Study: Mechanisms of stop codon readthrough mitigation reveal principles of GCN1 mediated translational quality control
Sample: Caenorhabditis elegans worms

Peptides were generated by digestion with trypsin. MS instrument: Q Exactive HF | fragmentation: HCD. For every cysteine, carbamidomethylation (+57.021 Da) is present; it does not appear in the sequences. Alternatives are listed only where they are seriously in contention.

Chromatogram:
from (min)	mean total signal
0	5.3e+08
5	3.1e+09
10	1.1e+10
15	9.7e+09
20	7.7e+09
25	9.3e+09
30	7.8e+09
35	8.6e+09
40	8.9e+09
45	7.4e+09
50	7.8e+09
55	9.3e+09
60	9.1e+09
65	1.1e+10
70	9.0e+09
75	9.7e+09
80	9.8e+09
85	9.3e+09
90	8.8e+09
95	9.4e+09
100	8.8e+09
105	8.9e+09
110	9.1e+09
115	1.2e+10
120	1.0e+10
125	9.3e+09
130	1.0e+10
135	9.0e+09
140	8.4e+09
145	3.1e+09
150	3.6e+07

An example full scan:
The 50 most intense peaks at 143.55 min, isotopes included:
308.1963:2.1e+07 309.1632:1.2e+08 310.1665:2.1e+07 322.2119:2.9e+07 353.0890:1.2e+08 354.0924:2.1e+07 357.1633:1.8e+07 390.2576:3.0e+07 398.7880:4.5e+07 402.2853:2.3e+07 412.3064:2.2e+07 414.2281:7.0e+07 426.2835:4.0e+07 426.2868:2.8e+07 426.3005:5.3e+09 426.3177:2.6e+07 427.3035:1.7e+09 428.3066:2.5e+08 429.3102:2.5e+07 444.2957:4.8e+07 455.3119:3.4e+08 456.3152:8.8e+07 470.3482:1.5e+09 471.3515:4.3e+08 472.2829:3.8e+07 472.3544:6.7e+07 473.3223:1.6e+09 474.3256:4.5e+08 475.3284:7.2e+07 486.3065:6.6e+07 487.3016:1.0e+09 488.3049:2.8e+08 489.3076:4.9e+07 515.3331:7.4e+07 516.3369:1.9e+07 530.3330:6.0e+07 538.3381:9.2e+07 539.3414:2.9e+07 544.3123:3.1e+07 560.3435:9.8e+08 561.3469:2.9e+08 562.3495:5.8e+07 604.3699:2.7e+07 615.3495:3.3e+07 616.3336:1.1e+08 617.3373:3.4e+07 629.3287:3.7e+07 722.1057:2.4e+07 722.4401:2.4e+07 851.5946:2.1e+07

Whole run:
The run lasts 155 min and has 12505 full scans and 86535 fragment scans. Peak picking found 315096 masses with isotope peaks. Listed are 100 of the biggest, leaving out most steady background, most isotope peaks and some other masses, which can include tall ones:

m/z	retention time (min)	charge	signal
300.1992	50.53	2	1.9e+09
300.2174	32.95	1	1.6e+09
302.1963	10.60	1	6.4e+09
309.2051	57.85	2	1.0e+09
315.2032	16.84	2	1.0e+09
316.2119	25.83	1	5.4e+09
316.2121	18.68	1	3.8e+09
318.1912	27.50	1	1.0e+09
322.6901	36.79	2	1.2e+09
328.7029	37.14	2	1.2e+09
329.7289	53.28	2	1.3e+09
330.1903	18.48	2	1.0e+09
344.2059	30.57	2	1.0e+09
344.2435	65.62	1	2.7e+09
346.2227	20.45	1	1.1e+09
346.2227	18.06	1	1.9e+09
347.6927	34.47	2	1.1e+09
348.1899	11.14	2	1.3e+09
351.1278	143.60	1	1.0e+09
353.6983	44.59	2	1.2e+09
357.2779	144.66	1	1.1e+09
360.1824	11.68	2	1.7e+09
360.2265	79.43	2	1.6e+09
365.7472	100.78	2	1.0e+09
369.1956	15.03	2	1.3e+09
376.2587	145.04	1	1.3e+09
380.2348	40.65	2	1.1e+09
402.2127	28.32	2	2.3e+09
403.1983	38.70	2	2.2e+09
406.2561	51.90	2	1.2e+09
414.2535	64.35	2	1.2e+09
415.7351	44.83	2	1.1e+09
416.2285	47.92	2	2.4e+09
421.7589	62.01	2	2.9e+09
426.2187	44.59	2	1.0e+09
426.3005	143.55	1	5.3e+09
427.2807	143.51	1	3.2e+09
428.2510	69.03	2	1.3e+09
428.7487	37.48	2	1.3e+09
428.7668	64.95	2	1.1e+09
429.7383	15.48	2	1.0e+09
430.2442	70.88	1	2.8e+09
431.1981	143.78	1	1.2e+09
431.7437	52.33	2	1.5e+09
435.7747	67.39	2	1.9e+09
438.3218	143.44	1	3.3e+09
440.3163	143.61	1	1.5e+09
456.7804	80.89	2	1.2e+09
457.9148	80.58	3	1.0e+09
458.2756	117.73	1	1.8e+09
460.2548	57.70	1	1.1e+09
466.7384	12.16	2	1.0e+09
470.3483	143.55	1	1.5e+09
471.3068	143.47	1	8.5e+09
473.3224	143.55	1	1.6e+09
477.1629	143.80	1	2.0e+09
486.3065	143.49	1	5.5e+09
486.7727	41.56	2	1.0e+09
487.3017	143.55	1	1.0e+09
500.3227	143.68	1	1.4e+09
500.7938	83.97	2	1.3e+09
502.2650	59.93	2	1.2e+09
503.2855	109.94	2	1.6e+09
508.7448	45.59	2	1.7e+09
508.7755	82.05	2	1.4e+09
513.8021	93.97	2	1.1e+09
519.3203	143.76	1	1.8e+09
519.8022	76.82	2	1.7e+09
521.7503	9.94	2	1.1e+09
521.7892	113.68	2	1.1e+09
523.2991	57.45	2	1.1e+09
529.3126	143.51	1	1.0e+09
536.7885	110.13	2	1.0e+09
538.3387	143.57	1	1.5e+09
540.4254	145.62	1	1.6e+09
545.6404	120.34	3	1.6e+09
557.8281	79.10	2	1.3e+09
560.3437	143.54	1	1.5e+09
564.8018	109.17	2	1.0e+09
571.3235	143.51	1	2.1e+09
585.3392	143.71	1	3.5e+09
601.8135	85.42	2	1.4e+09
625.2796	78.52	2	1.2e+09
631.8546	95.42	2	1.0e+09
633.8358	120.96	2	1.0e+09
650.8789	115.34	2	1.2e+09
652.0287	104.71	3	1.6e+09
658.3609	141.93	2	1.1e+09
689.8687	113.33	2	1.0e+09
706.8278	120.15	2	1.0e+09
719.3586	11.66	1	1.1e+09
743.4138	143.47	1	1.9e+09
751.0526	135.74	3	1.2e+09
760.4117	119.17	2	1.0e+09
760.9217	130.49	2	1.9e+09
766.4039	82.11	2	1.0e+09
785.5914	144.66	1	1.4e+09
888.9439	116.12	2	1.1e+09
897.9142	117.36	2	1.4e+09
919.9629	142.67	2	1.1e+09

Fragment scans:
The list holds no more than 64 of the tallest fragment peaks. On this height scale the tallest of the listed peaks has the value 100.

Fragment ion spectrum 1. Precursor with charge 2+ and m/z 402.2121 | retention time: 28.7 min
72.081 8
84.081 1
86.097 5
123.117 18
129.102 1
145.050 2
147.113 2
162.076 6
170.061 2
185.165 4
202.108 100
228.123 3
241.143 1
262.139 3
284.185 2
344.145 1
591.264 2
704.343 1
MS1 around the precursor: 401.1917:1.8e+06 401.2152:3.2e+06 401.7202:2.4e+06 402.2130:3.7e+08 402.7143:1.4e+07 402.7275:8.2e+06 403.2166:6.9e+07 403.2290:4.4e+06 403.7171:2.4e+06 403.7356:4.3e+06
Explained peaks:
147.113 → y1 +K
262.139 → y2 +D
591.264 → y5 +DDV
704.343 → y6 +L
129.102 → y1-H2O
185.165 → a2
72.081 → V immonium
84.081 → K-NH3 immonium
86.097 → L/I immonium
Leading candidate: VLDDVDK (confidence 90%)

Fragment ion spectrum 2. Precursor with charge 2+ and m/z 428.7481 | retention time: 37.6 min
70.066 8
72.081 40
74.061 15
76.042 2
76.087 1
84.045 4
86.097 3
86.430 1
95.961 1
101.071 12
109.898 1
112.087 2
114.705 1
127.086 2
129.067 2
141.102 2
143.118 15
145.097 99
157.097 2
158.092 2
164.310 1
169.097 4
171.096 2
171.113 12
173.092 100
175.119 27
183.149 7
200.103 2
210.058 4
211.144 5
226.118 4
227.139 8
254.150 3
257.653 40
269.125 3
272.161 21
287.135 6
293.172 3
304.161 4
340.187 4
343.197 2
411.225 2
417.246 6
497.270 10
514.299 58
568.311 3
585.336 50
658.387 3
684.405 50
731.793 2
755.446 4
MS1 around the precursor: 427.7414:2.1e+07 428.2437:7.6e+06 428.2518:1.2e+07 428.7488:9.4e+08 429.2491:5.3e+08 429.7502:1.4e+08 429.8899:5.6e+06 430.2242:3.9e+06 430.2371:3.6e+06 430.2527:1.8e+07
Explained peaks:
175.119 → y1 +R
304.161 → y2 +E
417.246 → y3 +I
514.299 → y4 +P
257.653 → y4(2+)
585.336 → y5 +A
293.172 → y5(2+)
684.405 → y6 +V
755.446 → y7 +A
173.092 → b2 +TA
272.161 → b3 +V
343.197 → b4 +A
158.092 → y1-NH3
287.135 → y2-NH3
497.270 → y4-NH3
568.311 → y5-NH3
254.150 → b3-H2O
74.061 → a1
145.097 → a2
141.102 → AP-CO internal
143.118 → AV-CO internal
169.097 → AP internal
171.113 → AV internal
183.149 → PI-CO internal
211.144 → PI internal
340.187 → PIE internal
411.225 → APIE internal
70.066 → P immonium
72.081 → V immonium
84.045 → E-H2O immonium
86.097 → L/I immonium
112.087 → R-NH3 immonium
Leading candidate: TAVAPIER (confidence 99%)

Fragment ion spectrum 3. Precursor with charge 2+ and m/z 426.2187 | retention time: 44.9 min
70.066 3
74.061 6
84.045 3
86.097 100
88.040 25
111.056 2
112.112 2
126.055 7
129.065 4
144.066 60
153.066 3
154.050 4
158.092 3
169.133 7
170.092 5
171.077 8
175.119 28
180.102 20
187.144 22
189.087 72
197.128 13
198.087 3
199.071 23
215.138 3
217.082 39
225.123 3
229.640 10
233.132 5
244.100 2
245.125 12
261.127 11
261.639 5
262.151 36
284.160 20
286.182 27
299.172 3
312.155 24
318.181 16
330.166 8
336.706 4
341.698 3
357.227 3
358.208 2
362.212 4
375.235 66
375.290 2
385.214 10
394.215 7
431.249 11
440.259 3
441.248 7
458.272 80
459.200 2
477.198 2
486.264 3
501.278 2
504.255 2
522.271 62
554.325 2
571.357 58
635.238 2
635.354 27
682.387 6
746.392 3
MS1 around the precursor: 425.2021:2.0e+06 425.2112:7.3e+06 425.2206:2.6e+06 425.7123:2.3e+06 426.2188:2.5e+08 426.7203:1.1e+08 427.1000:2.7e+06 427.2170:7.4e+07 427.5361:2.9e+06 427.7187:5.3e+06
Explained peaks:
175.119 → y1 +R
262.151 → y2 +S
375.235 → y3 +I
522.271 → y4 +M[Oxidation]
261.639 → y4(2+)
635.354 → y5 +L
318.181 → y5(2+)
217.082 → b2 +DT
330.166 → b3 +L
477.198 → b4 +M[Oxidation]
158.092 → y1-NH3
245.125 → y2-NH3
357.227 → y3-H2O
358.208 → y3-NH3
458.272 → y4-CH4SO
504.255 → y4-H2O
229.640 → y4-CH4SO(2+)
571.357 → y5-CH4SO
286.182 → y5-CH4SO(2+)
199.071 → b2-H2O
312.155 → b3-H2O
88.040 → a1
189.087 → a2
187.144 → TL-CO internal
197.128 → TL-H2O internal
215.138 → TL internal
233.132 → LM[Oxidation]-CO internal
261.127 → LM[Oxidation] internal
74.061 → T immonium
86.097 → L/I immonium
Leading candidate: DTLM[Oxidation]ISR (confidence 99%)

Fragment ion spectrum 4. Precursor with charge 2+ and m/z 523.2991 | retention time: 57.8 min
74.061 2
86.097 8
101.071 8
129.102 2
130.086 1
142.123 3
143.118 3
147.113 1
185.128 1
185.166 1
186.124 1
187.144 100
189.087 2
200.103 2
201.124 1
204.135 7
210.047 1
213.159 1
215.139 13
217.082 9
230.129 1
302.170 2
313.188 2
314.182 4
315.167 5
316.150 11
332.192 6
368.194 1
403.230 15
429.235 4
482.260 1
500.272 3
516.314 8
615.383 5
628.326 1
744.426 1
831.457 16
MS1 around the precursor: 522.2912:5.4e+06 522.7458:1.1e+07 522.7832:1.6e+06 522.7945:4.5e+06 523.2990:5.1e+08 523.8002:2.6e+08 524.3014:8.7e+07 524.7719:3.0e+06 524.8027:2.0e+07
Explained peaks:
147.113 → y1 +K
204.135 → y2 +G
332.192 → y3 +Q
403.230 → y4 +A
516.314 → y5 +I
615.383 → y6 +V
744.426 → y7 +E
831.457 → y8 +S
215.139 → b2 +TI
302.170 → b3 +S
129.102 → y1-H2O
130.086 → y1-NH3
186.124 → y2-H2O
314.182 → y3-H2O
315.167 → y3-NH3
74.061 → a1
187.144 → a2
185.128 → IA internal
185.166 → VI-CO internal
189.087 → SE-CO internal
200.103 → AQ internal
201.124 → IS internal
213.159 → VI internal
217.082 → SE internal
313.188 → IAQ internal
316.150 → SEV internal
429.235 → ISEV internal
86.097 → L/I immonium
101.071 → Q immonium
Leading candidate: TISEVIAQGK (confidence 99%)

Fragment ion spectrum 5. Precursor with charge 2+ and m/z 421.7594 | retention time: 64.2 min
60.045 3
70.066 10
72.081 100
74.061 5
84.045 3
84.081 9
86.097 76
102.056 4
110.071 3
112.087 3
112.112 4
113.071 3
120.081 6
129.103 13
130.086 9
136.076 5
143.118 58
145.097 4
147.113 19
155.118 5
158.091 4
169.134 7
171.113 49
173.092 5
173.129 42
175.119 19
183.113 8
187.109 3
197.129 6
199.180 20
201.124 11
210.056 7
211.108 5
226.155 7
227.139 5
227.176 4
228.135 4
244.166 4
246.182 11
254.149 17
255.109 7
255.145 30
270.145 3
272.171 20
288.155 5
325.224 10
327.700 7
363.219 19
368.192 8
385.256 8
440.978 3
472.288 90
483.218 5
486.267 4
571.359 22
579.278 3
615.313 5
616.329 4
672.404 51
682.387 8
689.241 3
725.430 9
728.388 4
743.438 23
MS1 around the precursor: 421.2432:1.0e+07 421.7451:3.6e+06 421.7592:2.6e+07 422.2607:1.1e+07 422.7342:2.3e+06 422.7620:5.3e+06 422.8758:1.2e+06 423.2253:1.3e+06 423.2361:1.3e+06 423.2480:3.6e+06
Explained peaks:
175.119 → y1 +R
272.171 → y2 +P
385.256 → y3 +L
472.288 → y4 +S
571.359 → y5 +V
672.404 → y6 +T
743.438 → y7 +A
171.113 → b2 +VA
158.091 → y1-NH3
255.145 → y2-NH3
228.135 → y4-NH3(2+)
327.700 → y6-H2O(2+)
725.430 → y7-H2O
363.219 → y7-H2O(2+)
254.149 → b3-H2O
143.118 → a2
244.166 → a3
145.097 → AT-CO internal
173.092 → AT internal
173.129 → TV-CO internal
183.113 → TV-H2O internal
187.109 → VS internal
201.124 → TV internal
270.145 → TVS-H2O internal
288.155 → TVS internal
60.045 → S immonium
70.066 → P immonium
72.081 → V immonium
74.061 → T immonium
86.097 → L/I immonium
112.087 → R-NH3 immonium
Leading candidate: VATVSLPR (confidence 99%)

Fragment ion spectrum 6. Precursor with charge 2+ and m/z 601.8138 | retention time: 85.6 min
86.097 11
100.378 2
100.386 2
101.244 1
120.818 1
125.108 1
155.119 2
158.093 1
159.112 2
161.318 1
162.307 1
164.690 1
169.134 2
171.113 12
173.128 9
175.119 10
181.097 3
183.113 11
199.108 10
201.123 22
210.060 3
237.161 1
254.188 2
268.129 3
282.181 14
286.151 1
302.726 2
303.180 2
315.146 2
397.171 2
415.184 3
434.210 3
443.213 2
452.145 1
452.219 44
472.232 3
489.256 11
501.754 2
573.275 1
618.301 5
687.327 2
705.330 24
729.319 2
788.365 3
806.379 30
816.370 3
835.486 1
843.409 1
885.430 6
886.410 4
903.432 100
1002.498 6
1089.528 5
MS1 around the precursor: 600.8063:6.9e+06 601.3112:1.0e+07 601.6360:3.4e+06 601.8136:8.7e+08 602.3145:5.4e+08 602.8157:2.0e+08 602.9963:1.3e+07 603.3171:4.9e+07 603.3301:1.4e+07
Explained peaks:
175.119 → y1 +R
303.180 → y2 +Q
489.256 → y3 +W
618.301 → y4 +E
705.330 → y5 +S
806.379 → y6 +T
903.432 → y7 +P
452.219 → y7(2+)
1002.498 → y8 +V
501.754 → y8(2+)
1089.528 → y9 +S
201.123 → b2 +LS
158.093 → y1-NH3
286.151 → y2-NH3
472.232 → y3-NH3
687.327 → y5-H2O
788.365 → y6-H2O
885.430 → y7-H2O
886.410 → y7-NH3
443.213 → y7-H2O(2+)
183.113 → b2-H2O
282.181 → b3-H2O
173.128 → a2
171.113 → PT-CO internal
181.097 → PT-H2O internal
199.108 → PT internal
315.146 → WQ internal
415.184 → PTSE internal
729.319 → PTSEWQ internal
86.097 → L/I immonium
Leading candidate: LSVPTSEWQR (confidence 99%)

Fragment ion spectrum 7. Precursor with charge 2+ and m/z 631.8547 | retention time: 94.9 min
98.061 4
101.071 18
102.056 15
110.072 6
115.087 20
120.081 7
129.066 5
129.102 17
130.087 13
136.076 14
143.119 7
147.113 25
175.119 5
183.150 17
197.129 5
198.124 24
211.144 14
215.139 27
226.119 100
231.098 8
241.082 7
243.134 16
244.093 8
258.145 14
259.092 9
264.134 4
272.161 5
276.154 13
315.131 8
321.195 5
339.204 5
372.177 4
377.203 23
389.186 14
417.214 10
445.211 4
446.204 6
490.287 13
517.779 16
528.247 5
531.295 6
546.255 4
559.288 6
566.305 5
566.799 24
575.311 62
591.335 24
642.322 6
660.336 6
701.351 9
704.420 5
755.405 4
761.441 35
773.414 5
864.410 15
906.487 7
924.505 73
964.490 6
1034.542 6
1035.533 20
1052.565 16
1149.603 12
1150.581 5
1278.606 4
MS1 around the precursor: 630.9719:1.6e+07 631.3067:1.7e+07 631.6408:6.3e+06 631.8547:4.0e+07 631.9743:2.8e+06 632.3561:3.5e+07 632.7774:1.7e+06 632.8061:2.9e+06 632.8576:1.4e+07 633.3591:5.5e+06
Explained peaks:
147.113 → y1 +K
276.154 → y2 +E
377.203 → y3 +T
490.287 → y4 +L
591.335 → y5 +T
704.420 → y6 +I
761.441 → y7 +G
924.505 → y8 +Y
1052.565 → y9 +Q
575.311 → y10(2+) +P
211.144 → b2 +IP
339.204 → b3 +Q
559.288 → b5 +YG
773.414 → b7 +IT
129.102 → y1-H2O
130.087 → y1-NH3
258.145 → y2-H2O
906.487 → y8-H2O
1035.533 → y9-NH3
517.779 → y9-H2O(2+)
566.305 → y10-H2O(2+)
566.799 → y10-NH3(2+)
321.195 → b3-H2O
755.405 → b7-H2O
183.150 → a2
531.295 → a5
197.129 → IT-H2O internal
198.124 → PQ-CO internal
215.139 → IT internal
226.119 → PQ internal
231.098 → TE internal
272.161 → GIT internal
446.204 → PQYG internal
660.336 → PQYGIT internal
101.071 → Q immonium
102.056 → E immonium
136.076 → Y immonium
Leading candidate: IPQYGITLTEK (confidence 99%)

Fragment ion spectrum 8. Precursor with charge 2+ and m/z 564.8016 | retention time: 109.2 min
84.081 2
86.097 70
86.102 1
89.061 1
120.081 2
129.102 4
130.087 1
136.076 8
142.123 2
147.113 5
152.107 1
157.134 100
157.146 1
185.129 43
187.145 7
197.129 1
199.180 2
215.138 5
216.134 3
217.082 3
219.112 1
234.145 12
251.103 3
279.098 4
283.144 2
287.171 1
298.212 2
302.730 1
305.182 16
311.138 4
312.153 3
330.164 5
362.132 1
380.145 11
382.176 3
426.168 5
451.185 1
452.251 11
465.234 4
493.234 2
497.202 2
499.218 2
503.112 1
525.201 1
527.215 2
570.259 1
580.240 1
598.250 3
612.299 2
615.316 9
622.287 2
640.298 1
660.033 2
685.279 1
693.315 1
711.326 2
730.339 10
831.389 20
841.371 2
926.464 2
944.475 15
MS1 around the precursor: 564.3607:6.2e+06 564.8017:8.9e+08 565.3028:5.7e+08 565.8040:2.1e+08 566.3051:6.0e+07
Explained peaks:
147.113 → y1 +K
234.145 → y2 +S
305.182 → y3 +A
452.251 → y4 +F
615.316 → y5 +Y
730.339 → y6 +D
831.389 → y7 +T
944.475 → y8 +L
185.129 → b2 +AI
298.212 → b3 +L
129.102 → y1-H2O
130.087 → y1-NH3
216.134 → y2-H2O
287.171 → y3-H2O
926.464 → y8-H2O
157.134 → a2
187.145 → LT-CO internal
197.129 → LT-H2O internal
215.138 → LT internal
217.082 → TD internal
219.112 → FA internal
251.103 → DY-CO internal
279.098 → DY internal
283.144 → YF-CO internal
311.138 → YF internal
330.164 → LTD internal
362.132 → TDY-H2O internal
380.145 → TDY internal
382.176 → YFA internal
426.168 → DYF internal
497.202 → DYFA internal
527.215 → TDYF internal
84.081 → K-NH3 immonium
86.097 → L/I immonium
120.081 → F immonium
136.076 → Y immonium
Leading candidate: AILTDYFASK (confidence 99%)

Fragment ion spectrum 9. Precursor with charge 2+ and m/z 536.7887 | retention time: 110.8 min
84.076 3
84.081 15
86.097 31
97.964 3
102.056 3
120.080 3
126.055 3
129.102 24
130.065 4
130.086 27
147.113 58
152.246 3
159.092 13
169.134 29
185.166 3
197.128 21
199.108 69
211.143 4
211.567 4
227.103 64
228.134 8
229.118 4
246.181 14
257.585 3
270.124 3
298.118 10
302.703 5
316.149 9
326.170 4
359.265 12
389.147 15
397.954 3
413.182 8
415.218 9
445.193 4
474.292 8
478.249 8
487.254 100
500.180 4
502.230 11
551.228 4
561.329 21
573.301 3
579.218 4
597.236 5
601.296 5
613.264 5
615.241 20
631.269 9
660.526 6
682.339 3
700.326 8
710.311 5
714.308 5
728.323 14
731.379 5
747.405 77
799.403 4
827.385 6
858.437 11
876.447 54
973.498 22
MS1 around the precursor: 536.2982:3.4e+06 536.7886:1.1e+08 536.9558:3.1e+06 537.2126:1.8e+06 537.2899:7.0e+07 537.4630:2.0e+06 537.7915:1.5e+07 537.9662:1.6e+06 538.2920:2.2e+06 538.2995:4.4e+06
Explained peaks:
147.113 → y1 +K
246.181 → y2 +V
359.265 → y3 +L
474.292 → y4 +D
561.329 → y5 +S
747.405 → y6 +W
876.447 → y7 +E
973.498 → y8 +P
487.254 → y8(2+)
197.128 → b2 +VP
326.170 → b3 +E
714.308 → b6 +WSD
129.102 → y1-H2O
130.086 → y1-NH3
858.437 → y7-H2O
478.249 → y8-H2O(2+)
169.134 → a2
199.108 → PE-CO internal
227.103 → PE internal
229.118 → DL internal
316.149 → SDL internal
389.147 → WSD internal
413.182 → PEW internal
415.218 → SDLV internal
502.230 → WSDL internal
615.241 → PEWSD internal
728.323 → PEWSDL internal
84.081 → K-NH3 immonium
86.097 → L/I immonium
102.056 → E immonium
159.092 → W immonium
Leading candidate: VPEWSDLVK (confidence 99%)

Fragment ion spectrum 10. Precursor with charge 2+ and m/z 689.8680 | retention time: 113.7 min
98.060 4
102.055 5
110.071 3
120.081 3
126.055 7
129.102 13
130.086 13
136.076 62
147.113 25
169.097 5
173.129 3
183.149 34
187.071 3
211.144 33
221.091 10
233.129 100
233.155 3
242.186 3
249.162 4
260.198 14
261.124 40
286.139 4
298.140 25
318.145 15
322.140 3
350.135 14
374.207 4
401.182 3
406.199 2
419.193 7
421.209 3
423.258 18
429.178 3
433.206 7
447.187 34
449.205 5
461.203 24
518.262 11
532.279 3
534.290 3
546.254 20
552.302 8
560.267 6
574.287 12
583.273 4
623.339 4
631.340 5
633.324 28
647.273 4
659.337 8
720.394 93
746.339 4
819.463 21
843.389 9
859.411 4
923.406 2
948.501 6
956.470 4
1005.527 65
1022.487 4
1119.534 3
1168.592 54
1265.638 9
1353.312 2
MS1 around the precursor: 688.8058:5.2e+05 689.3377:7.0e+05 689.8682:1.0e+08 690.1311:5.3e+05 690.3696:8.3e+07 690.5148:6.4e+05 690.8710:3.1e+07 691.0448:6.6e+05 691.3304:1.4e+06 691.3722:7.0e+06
Explained peaks:
147.113 → y1 +K
260.198 → y2 +L
423.258 → y3 +Y
552.302 → y4 +E
623.339 → y5 +A
720.394 → y6 +P
819.463 → y7 +V
948.501 → y8 +E
1005.527 → y9 +G
1168.592 → y10 +Y
1265.638 → y11 +P
633.324 → y11(2+)
211.144 → b2 +IP
374.207 → b3 +Y
560.267 → b5 +GE
659.337 → b6 +V
956.470 → b9 +PAE
1119.534 → b10 +Y
129.102 → y1-H2O
130.086 → y1-NH3
242.186 → y2-H2O
534.290 → y4-H2O
183.149 → a2
532.279 → a5
169.097 → PA internal
187.071 → GE internal
221.091 → YG internal
233.129 → PY-CO internal
261.124 → PY internal
286.139 → GEV internal
298.140 → PAE internal
318.145 → PYG internal
350.135 → YGE internal
406.199 → EYL internal
447.187 → PYGE internal
449.205 → YGEV internal
461.203 → PAEY internal
546.254 → PYGEV internal
574.287 → PAEYL internal
102.055 → E immonium
136.076 → Y immonium
Leading candidate: IPYGEVPAEYLK (confidence 99%)

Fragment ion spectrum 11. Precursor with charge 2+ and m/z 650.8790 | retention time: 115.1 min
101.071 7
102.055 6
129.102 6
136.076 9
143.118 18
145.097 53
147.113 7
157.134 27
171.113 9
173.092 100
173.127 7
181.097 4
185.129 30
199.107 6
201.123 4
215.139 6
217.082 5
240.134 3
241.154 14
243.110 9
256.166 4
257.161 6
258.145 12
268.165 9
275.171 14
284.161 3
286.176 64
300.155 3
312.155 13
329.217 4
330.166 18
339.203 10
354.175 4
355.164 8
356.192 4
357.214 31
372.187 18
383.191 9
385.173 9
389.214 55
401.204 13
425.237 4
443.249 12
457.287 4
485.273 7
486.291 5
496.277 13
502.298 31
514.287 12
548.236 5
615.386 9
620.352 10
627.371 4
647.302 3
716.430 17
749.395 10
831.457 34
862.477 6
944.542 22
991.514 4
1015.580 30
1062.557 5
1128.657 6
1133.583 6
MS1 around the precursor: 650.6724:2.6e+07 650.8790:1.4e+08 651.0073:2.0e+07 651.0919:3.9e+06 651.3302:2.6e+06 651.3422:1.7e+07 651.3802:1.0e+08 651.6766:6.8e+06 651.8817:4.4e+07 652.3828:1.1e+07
Explained peaks:
147.113 → y1 +K
275.171 → y2 +Q
389.214 → y3 +N
502.298 → y4 +I
615.386 → y5 +I
716.430 → y6 +T
831.457 → y7 +D
944.542 → y8 +I
1015.580 → y9 +A
1128.657 → y10 +I
173.092 → b2 +TA
286.176 → b3 +I
357.214 → b4 +A
129.102 → y1-H2O
257.161 → y2-H2O
258.145 → y2-NH3
372.187 → y3-NH3
485.273 → y4-NH3
268.165 → b3-H2O
339.203 → b4-H2O
145.097 → a2
329.217 → a4
157.134 → AI-CO internal
185.129 → AI internal
215.139 → TI internal
217.082 → DT internal
243.110 → NQ internal
256.166 → AIA internal
300.155 → AID internal
312.155 → IDT-H2O internal
330.166 → IDT internal
356.192 → INQ internal
401.204 → AIDT internal
443.249 → IDTI internal
101.071 → Q immonium
Leading candidate: TAIAIDTIINQK (confidence 99%)
Further peaks fit a co-eluting peptide: AVPTADYVAAEIEYGRPK (3+), giving b2 171.113, y4 457.287, y5 620.352, y6 749.395, y7 862.477, y8 991.514, y9 1062.557

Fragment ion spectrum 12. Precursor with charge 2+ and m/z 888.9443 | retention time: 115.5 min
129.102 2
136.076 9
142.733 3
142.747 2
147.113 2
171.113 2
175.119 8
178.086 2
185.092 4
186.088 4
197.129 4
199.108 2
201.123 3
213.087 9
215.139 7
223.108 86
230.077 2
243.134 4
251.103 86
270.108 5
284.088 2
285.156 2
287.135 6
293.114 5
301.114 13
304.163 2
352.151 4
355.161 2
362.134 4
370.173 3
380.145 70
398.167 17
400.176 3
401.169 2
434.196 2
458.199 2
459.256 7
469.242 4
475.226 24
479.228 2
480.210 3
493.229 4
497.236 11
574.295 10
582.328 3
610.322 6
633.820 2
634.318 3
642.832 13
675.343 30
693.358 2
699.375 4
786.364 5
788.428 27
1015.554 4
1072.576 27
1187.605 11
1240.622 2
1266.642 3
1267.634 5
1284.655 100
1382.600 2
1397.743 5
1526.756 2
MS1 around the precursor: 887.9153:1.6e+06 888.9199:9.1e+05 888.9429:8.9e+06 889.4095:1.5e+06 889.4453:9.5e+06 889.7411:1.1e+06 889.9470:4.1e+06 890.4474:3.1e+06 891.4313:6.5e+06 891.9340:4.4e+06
Explained peaks:
175.119 → y1 +R
304.163 → y2 +E
475.226 → y4 +GN
574.295 → y5 +V
675.343 → y6 +T
788.428 → y7 +I
1015.554 → y9 +QV
1072.576 → y10 +G
1187.605 → y11 +D
1284.655 → y12 +P
642.832 → y12(2+)
1397.743 → y13 +L
699.375 → y13(2+)
251.103 → b2 +SY
380.145 → b3 +E
493.229 → b4 +L
287.135 → y2-NH3
458.199 → y4-NH3
1266.642 → y12-H2O
1267.634 → y12-NH3
633.820 → y12-H2O(2+)
634.318 → y12-NH3(2+)
362.134 → b3-H2O
223.108 → a2
352.151 → a3
185.092 → PD-CO internal
186.088 → GQ internal
197.129 → IT-H2O internal
201.123 → TV internal
213.087 → PD internal
215.139 → IT internal
243.134 → EL internal
270.108 → PDG internal
285.156 → GQV internal
293.114 → YE internal
301.114 → DGQ internal
398.167 → PDGQ internal
497.236 → PDGQV internal
610.322 → PDGQVI internal
136.076 → Y immonium
Leading candidate: SYELPDGQVITVGNER (confidence 99%)

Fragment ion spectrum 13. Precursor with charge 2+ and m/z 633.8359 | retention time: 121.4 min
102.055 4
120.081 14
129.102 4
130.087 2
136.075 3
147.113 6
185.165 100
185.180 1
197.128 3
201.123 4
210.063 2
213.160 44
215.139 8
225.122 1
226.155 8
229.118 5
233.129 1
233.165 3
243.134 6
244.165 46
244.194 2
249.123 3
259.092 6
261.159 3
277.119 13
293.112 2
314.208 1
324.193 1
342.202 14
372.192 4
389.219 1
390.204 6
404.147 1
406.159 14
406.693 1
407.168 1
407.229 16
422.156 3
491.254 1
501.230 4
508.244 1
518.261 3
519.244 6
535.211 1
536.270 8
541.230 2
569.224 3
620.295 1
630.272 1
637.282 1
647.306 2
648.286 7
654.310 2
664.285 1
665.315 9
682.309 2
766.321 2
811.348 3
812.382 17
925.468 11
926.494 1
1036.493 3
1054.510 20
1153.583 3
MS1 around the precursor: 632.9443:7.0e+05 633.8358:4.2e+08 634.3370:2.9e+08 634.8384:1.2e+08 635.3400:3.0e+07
Explained peaks:
147.113 → y1 +K
244.165 → y2 +P
407.229 → y3 +Y
536.270 → y4 +E
665.315 → y5 +E
812.382 → y6 +F
406.693 → y6(2+)
925.468 → y7 +L
1054.510 → y8 +E
1153.583 → y9 +V
213.160 → b2 +LV
342.202 → b3 +E
129.102 → y1-H2O
130.087 → y1-NH3
226.155 → y2-H2O
389.219 → y3-H2O
390.204 → y3-NH3
518.261 → y4-H2O
519.244 → y4-NH3
647.306 → y5-H2O
648.286 → y5-NH3
1036.493 → y8-H2O
324.193 → b3-H2O
185.165 → a2
314.208 → a3
201.123 → VE-CO internal
215.139 → EL-CO internal
225.122 → EL-H2O internal
229.118 → VE internal
233.165 → LF-CO internal
243.134 → EL internal
249.123 → FE-CO internal
259.092 → EE internal
261.159 → LF internal
277.119 → FE internal
293.112 → EY internal
404.147 → EEY-H2O internal
406.159 → FEE internal
422.156 → EEY internal
569.224 → FEEY internal
102.055 → E immonium
120.081 → F immonium
136.075 → Y immonium
Leading candidate: LVELFEEYPK (confidence 99%)

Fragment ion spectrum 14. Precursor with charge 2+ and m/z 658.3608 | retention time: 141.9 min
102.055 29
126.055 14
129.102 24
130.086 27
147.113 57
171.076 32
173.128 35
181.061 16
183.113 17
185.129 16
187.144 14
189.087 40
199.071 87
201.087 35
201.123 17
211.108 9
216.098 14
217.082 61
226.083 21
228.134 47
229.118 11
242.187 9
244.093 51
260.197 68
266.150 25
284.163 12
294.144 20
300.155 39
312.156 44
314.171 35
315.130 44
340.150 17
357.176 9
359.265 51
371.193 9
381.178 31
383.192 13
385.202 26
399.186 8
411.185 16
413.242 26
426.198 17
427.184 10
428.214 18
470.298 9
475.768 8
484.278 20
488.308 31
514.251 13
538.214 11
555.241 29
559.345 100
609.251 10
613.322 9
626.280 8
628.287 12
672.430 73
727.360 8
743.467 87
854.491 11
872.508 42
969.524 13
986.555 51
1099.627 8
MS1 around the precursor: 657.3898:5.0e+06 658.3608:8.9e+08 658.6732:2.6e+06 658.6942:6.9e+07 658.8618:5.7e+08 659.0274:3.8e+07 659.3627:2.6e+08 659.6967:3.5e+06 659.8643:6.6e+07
Explained peaks:
147.113 → y1 +K
260.197 → y2 +L
359.265 → y3 +V
488.308 → y4 +E
559.345 → y5 +A
672.430 → y6 +I
743.467 → y7 +A
872.508 → y8 +E
986.555 → y9 +N
1099.627 → y10 +L
217.082 → b2 +ES
129.102 → y1-H2O
130.086 → y1-NH3
242.187 → y2-H2O
470.298 → y4-H2O
854.491 → y8-H2O
969.524 → y9-NH3
199.071 → b2-H2O
312.156 → b3-H2O
426.198 → b4-H2O
427.184 → b4-NH3
555.241 → b5-H2O
626.280 → b6-H2O
102.055 → a1
189.087 → a2
173.128 → SL-CO internal
183.113 → SL-H2O internal
185.129 → AI internal
201.087 → EA internal
201.123 → SL internal
211.108 → EV-H2O internal
216.098 → NE-CO internal
226.083 → NE-H2O internal
228.134 → LN internal
229.118 → EV internal
244.093 → NE internal
300.155 → AEV internal
314.171 → EAI internal
315.130 → NEA internal
357.176 → LNE internal
413.242 → IAEV internal
428.214 → LNEA internal
Leading candidate: ESLNEAIAEVLK (confidence 99%)

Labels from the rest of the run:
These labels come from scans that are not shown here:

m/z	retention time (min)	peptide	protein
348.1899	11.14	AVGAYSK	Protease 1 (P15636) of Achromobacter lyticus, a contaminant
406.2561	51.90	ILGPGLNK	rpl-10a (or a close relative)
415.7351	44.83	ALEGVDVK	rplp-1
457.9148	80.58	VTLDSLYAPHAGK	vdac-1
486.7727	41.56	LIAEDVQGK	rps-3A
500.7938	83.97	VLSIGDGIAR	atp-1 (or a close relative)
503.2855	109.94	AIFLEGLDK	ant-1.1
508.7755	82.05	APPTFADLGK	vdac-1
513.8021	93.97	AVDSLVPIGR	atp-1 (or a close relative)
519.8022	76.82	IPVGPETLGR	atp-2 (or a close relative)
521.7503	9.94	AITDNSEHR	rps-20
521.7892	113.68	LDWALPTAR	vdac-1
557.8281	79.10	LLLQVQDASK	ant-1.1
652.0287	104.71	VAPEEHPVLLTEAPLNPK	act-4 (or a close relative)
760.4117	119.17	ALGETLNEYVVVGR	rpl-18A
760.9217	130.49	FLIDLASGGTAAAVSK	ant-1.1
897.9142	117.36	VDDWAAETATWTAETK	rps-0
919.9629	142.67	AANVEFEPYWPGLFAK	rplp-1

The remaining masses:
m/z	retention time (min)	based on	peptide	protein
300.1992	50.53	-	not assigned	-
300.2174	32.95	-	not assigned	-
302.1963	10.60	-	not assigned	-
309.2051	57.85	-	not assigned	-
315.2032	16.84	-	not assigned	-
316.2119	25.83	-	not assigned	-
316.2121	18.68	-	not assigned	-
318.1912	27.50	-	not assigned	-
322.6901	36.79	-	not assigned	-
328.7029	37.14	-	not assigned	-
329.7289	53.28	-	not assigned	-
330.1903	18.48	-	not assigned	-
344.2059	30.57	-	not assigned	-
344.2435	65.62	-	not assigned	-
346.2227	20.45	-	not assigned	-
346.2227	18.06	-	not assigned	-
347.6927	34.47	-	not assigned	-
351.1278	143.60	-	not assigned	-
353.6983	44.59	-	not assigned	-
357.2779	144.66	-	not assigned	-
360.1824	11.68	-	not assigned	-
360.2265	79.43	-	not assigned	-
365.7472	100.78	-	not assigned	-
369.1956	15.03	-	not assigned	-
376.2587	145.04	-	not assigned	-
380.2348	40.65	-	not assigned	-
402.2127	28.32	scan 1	VLDDVDK	yop-1
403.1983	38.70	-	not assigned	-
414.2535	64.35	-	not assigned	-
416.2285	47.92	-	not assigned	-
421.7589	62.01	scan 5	VATVSLPR	Trypsin (P00761) of Sus scrofa, a contaminant
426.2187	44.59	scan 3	DTLM[Oxidation]ISR	-
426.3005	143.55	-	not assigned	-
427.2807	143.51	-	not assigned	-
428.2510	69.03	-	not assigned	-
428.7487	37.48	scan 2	TAVAPIER	ant-1.1 (or a close relative)
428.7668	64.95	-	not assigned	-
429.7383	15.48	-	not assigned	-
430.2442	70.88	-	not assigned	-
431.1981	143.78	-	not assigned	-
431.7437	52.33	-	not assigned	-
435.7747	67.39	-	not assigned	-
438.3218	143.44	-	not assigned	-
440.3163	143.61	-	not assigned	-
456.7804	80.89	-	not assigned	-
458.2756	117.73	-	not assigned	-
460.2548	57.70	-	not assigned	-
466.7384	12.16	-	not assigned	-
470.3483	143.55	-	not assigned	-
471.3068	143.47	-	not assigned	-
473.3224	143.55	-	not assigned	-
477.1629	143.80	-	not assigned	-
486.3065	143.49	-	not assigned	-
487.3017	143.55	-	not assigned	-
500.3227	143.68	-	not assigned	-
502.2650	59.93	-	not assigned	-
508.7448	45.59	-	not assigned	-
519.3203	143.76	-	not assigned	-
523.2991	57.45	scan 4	TISEVIAQGK	rplp-2.1
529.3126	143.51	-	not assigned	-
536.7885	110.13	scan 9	VPEWSDLVK	rps-19
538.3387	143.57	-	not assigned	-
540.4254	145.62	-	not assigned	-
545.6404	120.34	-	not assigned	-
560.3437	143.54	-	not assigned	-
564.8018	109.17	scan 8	AILTDYFASK	rps-12
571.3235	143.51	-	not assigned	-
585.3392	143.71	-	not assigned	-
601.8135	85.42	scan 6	LSVPTSEWQR	-
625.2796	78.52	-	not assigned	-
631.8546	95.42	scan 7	IPQYGITLTEK	vdac-1
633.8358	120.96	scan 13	LVELFEEYPK	rplp-0
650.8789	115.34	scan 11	TAIAIDTIINQK	atp-1
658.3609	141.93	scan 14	ESLNEAIAEVLK	rpl-10a
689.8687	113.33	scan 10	IPYGEVPAEYLK	atp-5
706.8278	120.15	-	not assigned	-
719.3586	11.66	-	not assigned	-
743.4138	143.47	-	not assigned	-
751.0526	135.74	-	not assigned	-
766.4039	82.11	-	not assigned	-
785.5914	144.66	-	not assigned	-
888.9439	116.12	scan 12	SYELPDGQVITVGNER	act-4 (or a close relative)

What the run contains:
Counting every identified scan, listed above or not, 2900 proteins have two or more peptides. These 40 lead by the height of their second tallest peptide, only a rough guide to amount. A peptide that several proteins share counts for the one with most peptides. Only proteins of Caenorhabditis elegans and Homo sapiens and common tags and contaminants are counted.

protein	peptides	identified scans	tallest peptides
ADP/ATP translocase (ant-1.1, O45865)	33	154	1.9e+09 1.6e+09 1.3e+09
ATP synthase subunit alpha, mitochondrial (atp-1, Q9XXK1)	45	191	1.4e+09 1.3e+09 1.2e+09
Actin-4 (act-4, P10986) (or a close relative)	58	258	1.6e+09 1.1e+09 9.7e+08
Probable voltage-dependent anion-selective channel (vdac-1, Q21752)	44	172	1.4e+09 1.1e+09 1.0e+09
Large ribosomal subunit protein uL1 (rpl-10a, Q9N4I4)	15	87	1.2e+09 1.1e+09 6.9e+08
Large ribosomal subunit protein P1 (rplp-1, P91913)	14	34	1.1e+09 1.1e+09 3.2e+08
Small ribosomal subunit protein eS1 (rps-3A, P48154)	25	96	1.1e+09 1.0e+09 7.1e+08
Small ribosomal subunit protein eS19 (rps-19, O18650)	12	35	1.0e+09 9.9e+08 7.1e+08
Large ribosomal subunit protein uL10 (rplp-0, Q93572)	28	115	1.0e+09 9.7e+08 9.6e+08
Trypsin (P00761, Sus scrofa), a common contaminant	19	164	2.9e+09 9.3e+08 9.1e+08
Protease 1 (P15636, Achromobacter lyticus), a common contaminant	25	86	1.3e+09 8.8e+08 1.9e+08
Large ribosomal subunit protein eL6 (rpl-6, P47991)	17	45	9.8e+08 8.5e+08 5.5e+08
Large ribosomal subunit protein eL34 (rpl-34, A3QMC5)	4	12	9.7e+08 8.5e+08 2.1e+08
Small ribosomal subunit protein uS5 (rps-2, P51403)	21	68	8.6e+08 8.4e+08 7.3e+08
Large ribosomal subunit protein uL6 (rpl-9, Q95Y90)	12	41	9.7e+08 8.4e+08 1.5e+08
Large ribosomal subunit protein uL30 (rpl-7, O01802)	22	109	8.2e+08 8.2e+08 8.2e+08
Elongation factor 1-alpha (eef-1A.1, P53013)	29	114	8.3e+08 8.0e+08 7.4e+08
ATP synthase subunit d, mitochondrial (atp-5, Q17763)	24	96	1.0e+09 7.9e+08 5.4e+08
Small ribosomal subunit protein uS10 (rps-20, Q8WQA8)	11	33	1.1e+09 7.9e+08 5.5e+08
Heat shock protein hsp-1 (hsp-1, P09446)	40	128	9.5e+08 7.7e+08 7.4e+08
Large ribosomal subunit protein eL8 (rpl-7A, Q966C6)	17	56	9.0e+08 7.7e+08 5.7e+08
Small ribosomal subunit protein eS12 (rps-12, P49196)	19	55	1.0e+09 7.7e+08 2.9e+08
Large ribosomal subunit protein eL19 (rpl-19, O02639)	10	46	9.6e+08 7.6e+08 6.2e+08
Vitellogenin-6 (vit-6, P18948)	139	455	7.8e+08 7.4e+08 5.8e+08
ATP synthase subunit beta, mitochondrial (atp-2, P46561)	48	235	1.7e+09 7.4e+08 6.7e+08
Large ribosomal subunit protein uL16 (rpl-10L, Q09533)	23	51	9.8e+08 7.3e+08 4.7e+08
Small ribosomal subunit protein eS4 (rps-4, Q9N3X2)	21	78	9.9e+08 7.1e+08 5.0e+08
PERMeable eggshell (perm-4, O44144)	21	69	9.2e+08 7.1e+08 4.9e+08
Large ribosomal subunit protein uL15 (rpl-27a, Q9BKU5)	8	32	9.5e+08 7.1e+08 3.2e+08
32 kDa GBP (lec-2, Q20684)	56	171	7.1e+08 7.0e+08 6.9e+08
Large ribosomal subunit protein eL18 (rpl-18, O45946)	13	50	7.1e+08 7.0e+08 5.4e+08
Large ribosomal subunit protein eL22 (rpl-22, P52819)	8	19	7.5e+08 7.0e+08 2.7e+08
Large ribosomal subunit protein uL3 (rpl-3, P50880)	31	122	8.9e+08 6.9e+08 6.4e+08
Large ribosomal subunit protein uL11 (rpl-12, P61866)	9	44	7.1e+08 6.9e+08 4.2e+08
ATP synthase-coupling factor 6, mitochondrial (atp-4, O16517)	10	26	7.2e+08 6.7e+08 5.2e+08
Galectin (lec-6, Q9N384)	8	34	7.5e+08 6.6e+08 1.0e+08
Uterine Lumin Expressed/locailized (ule-5, Q9XWT3)	10	28	8.9e+08 6.5e+08 2.2e+08
Large ribosomal subunit protein uL18 (rpl-5, P49405)	23	86	9.5e+08 6.4e+08 6.3e+08
Small ribosomal subunit protein uS9 (rps-16, Q22054)	15	48	9.0e+08 6.4e+08 5.9e+08
Large ribosomal subunit protein uL23B (rpl-23A.2, Q20647)	8	36	6.7e+08 6.4e+08 4.7e+08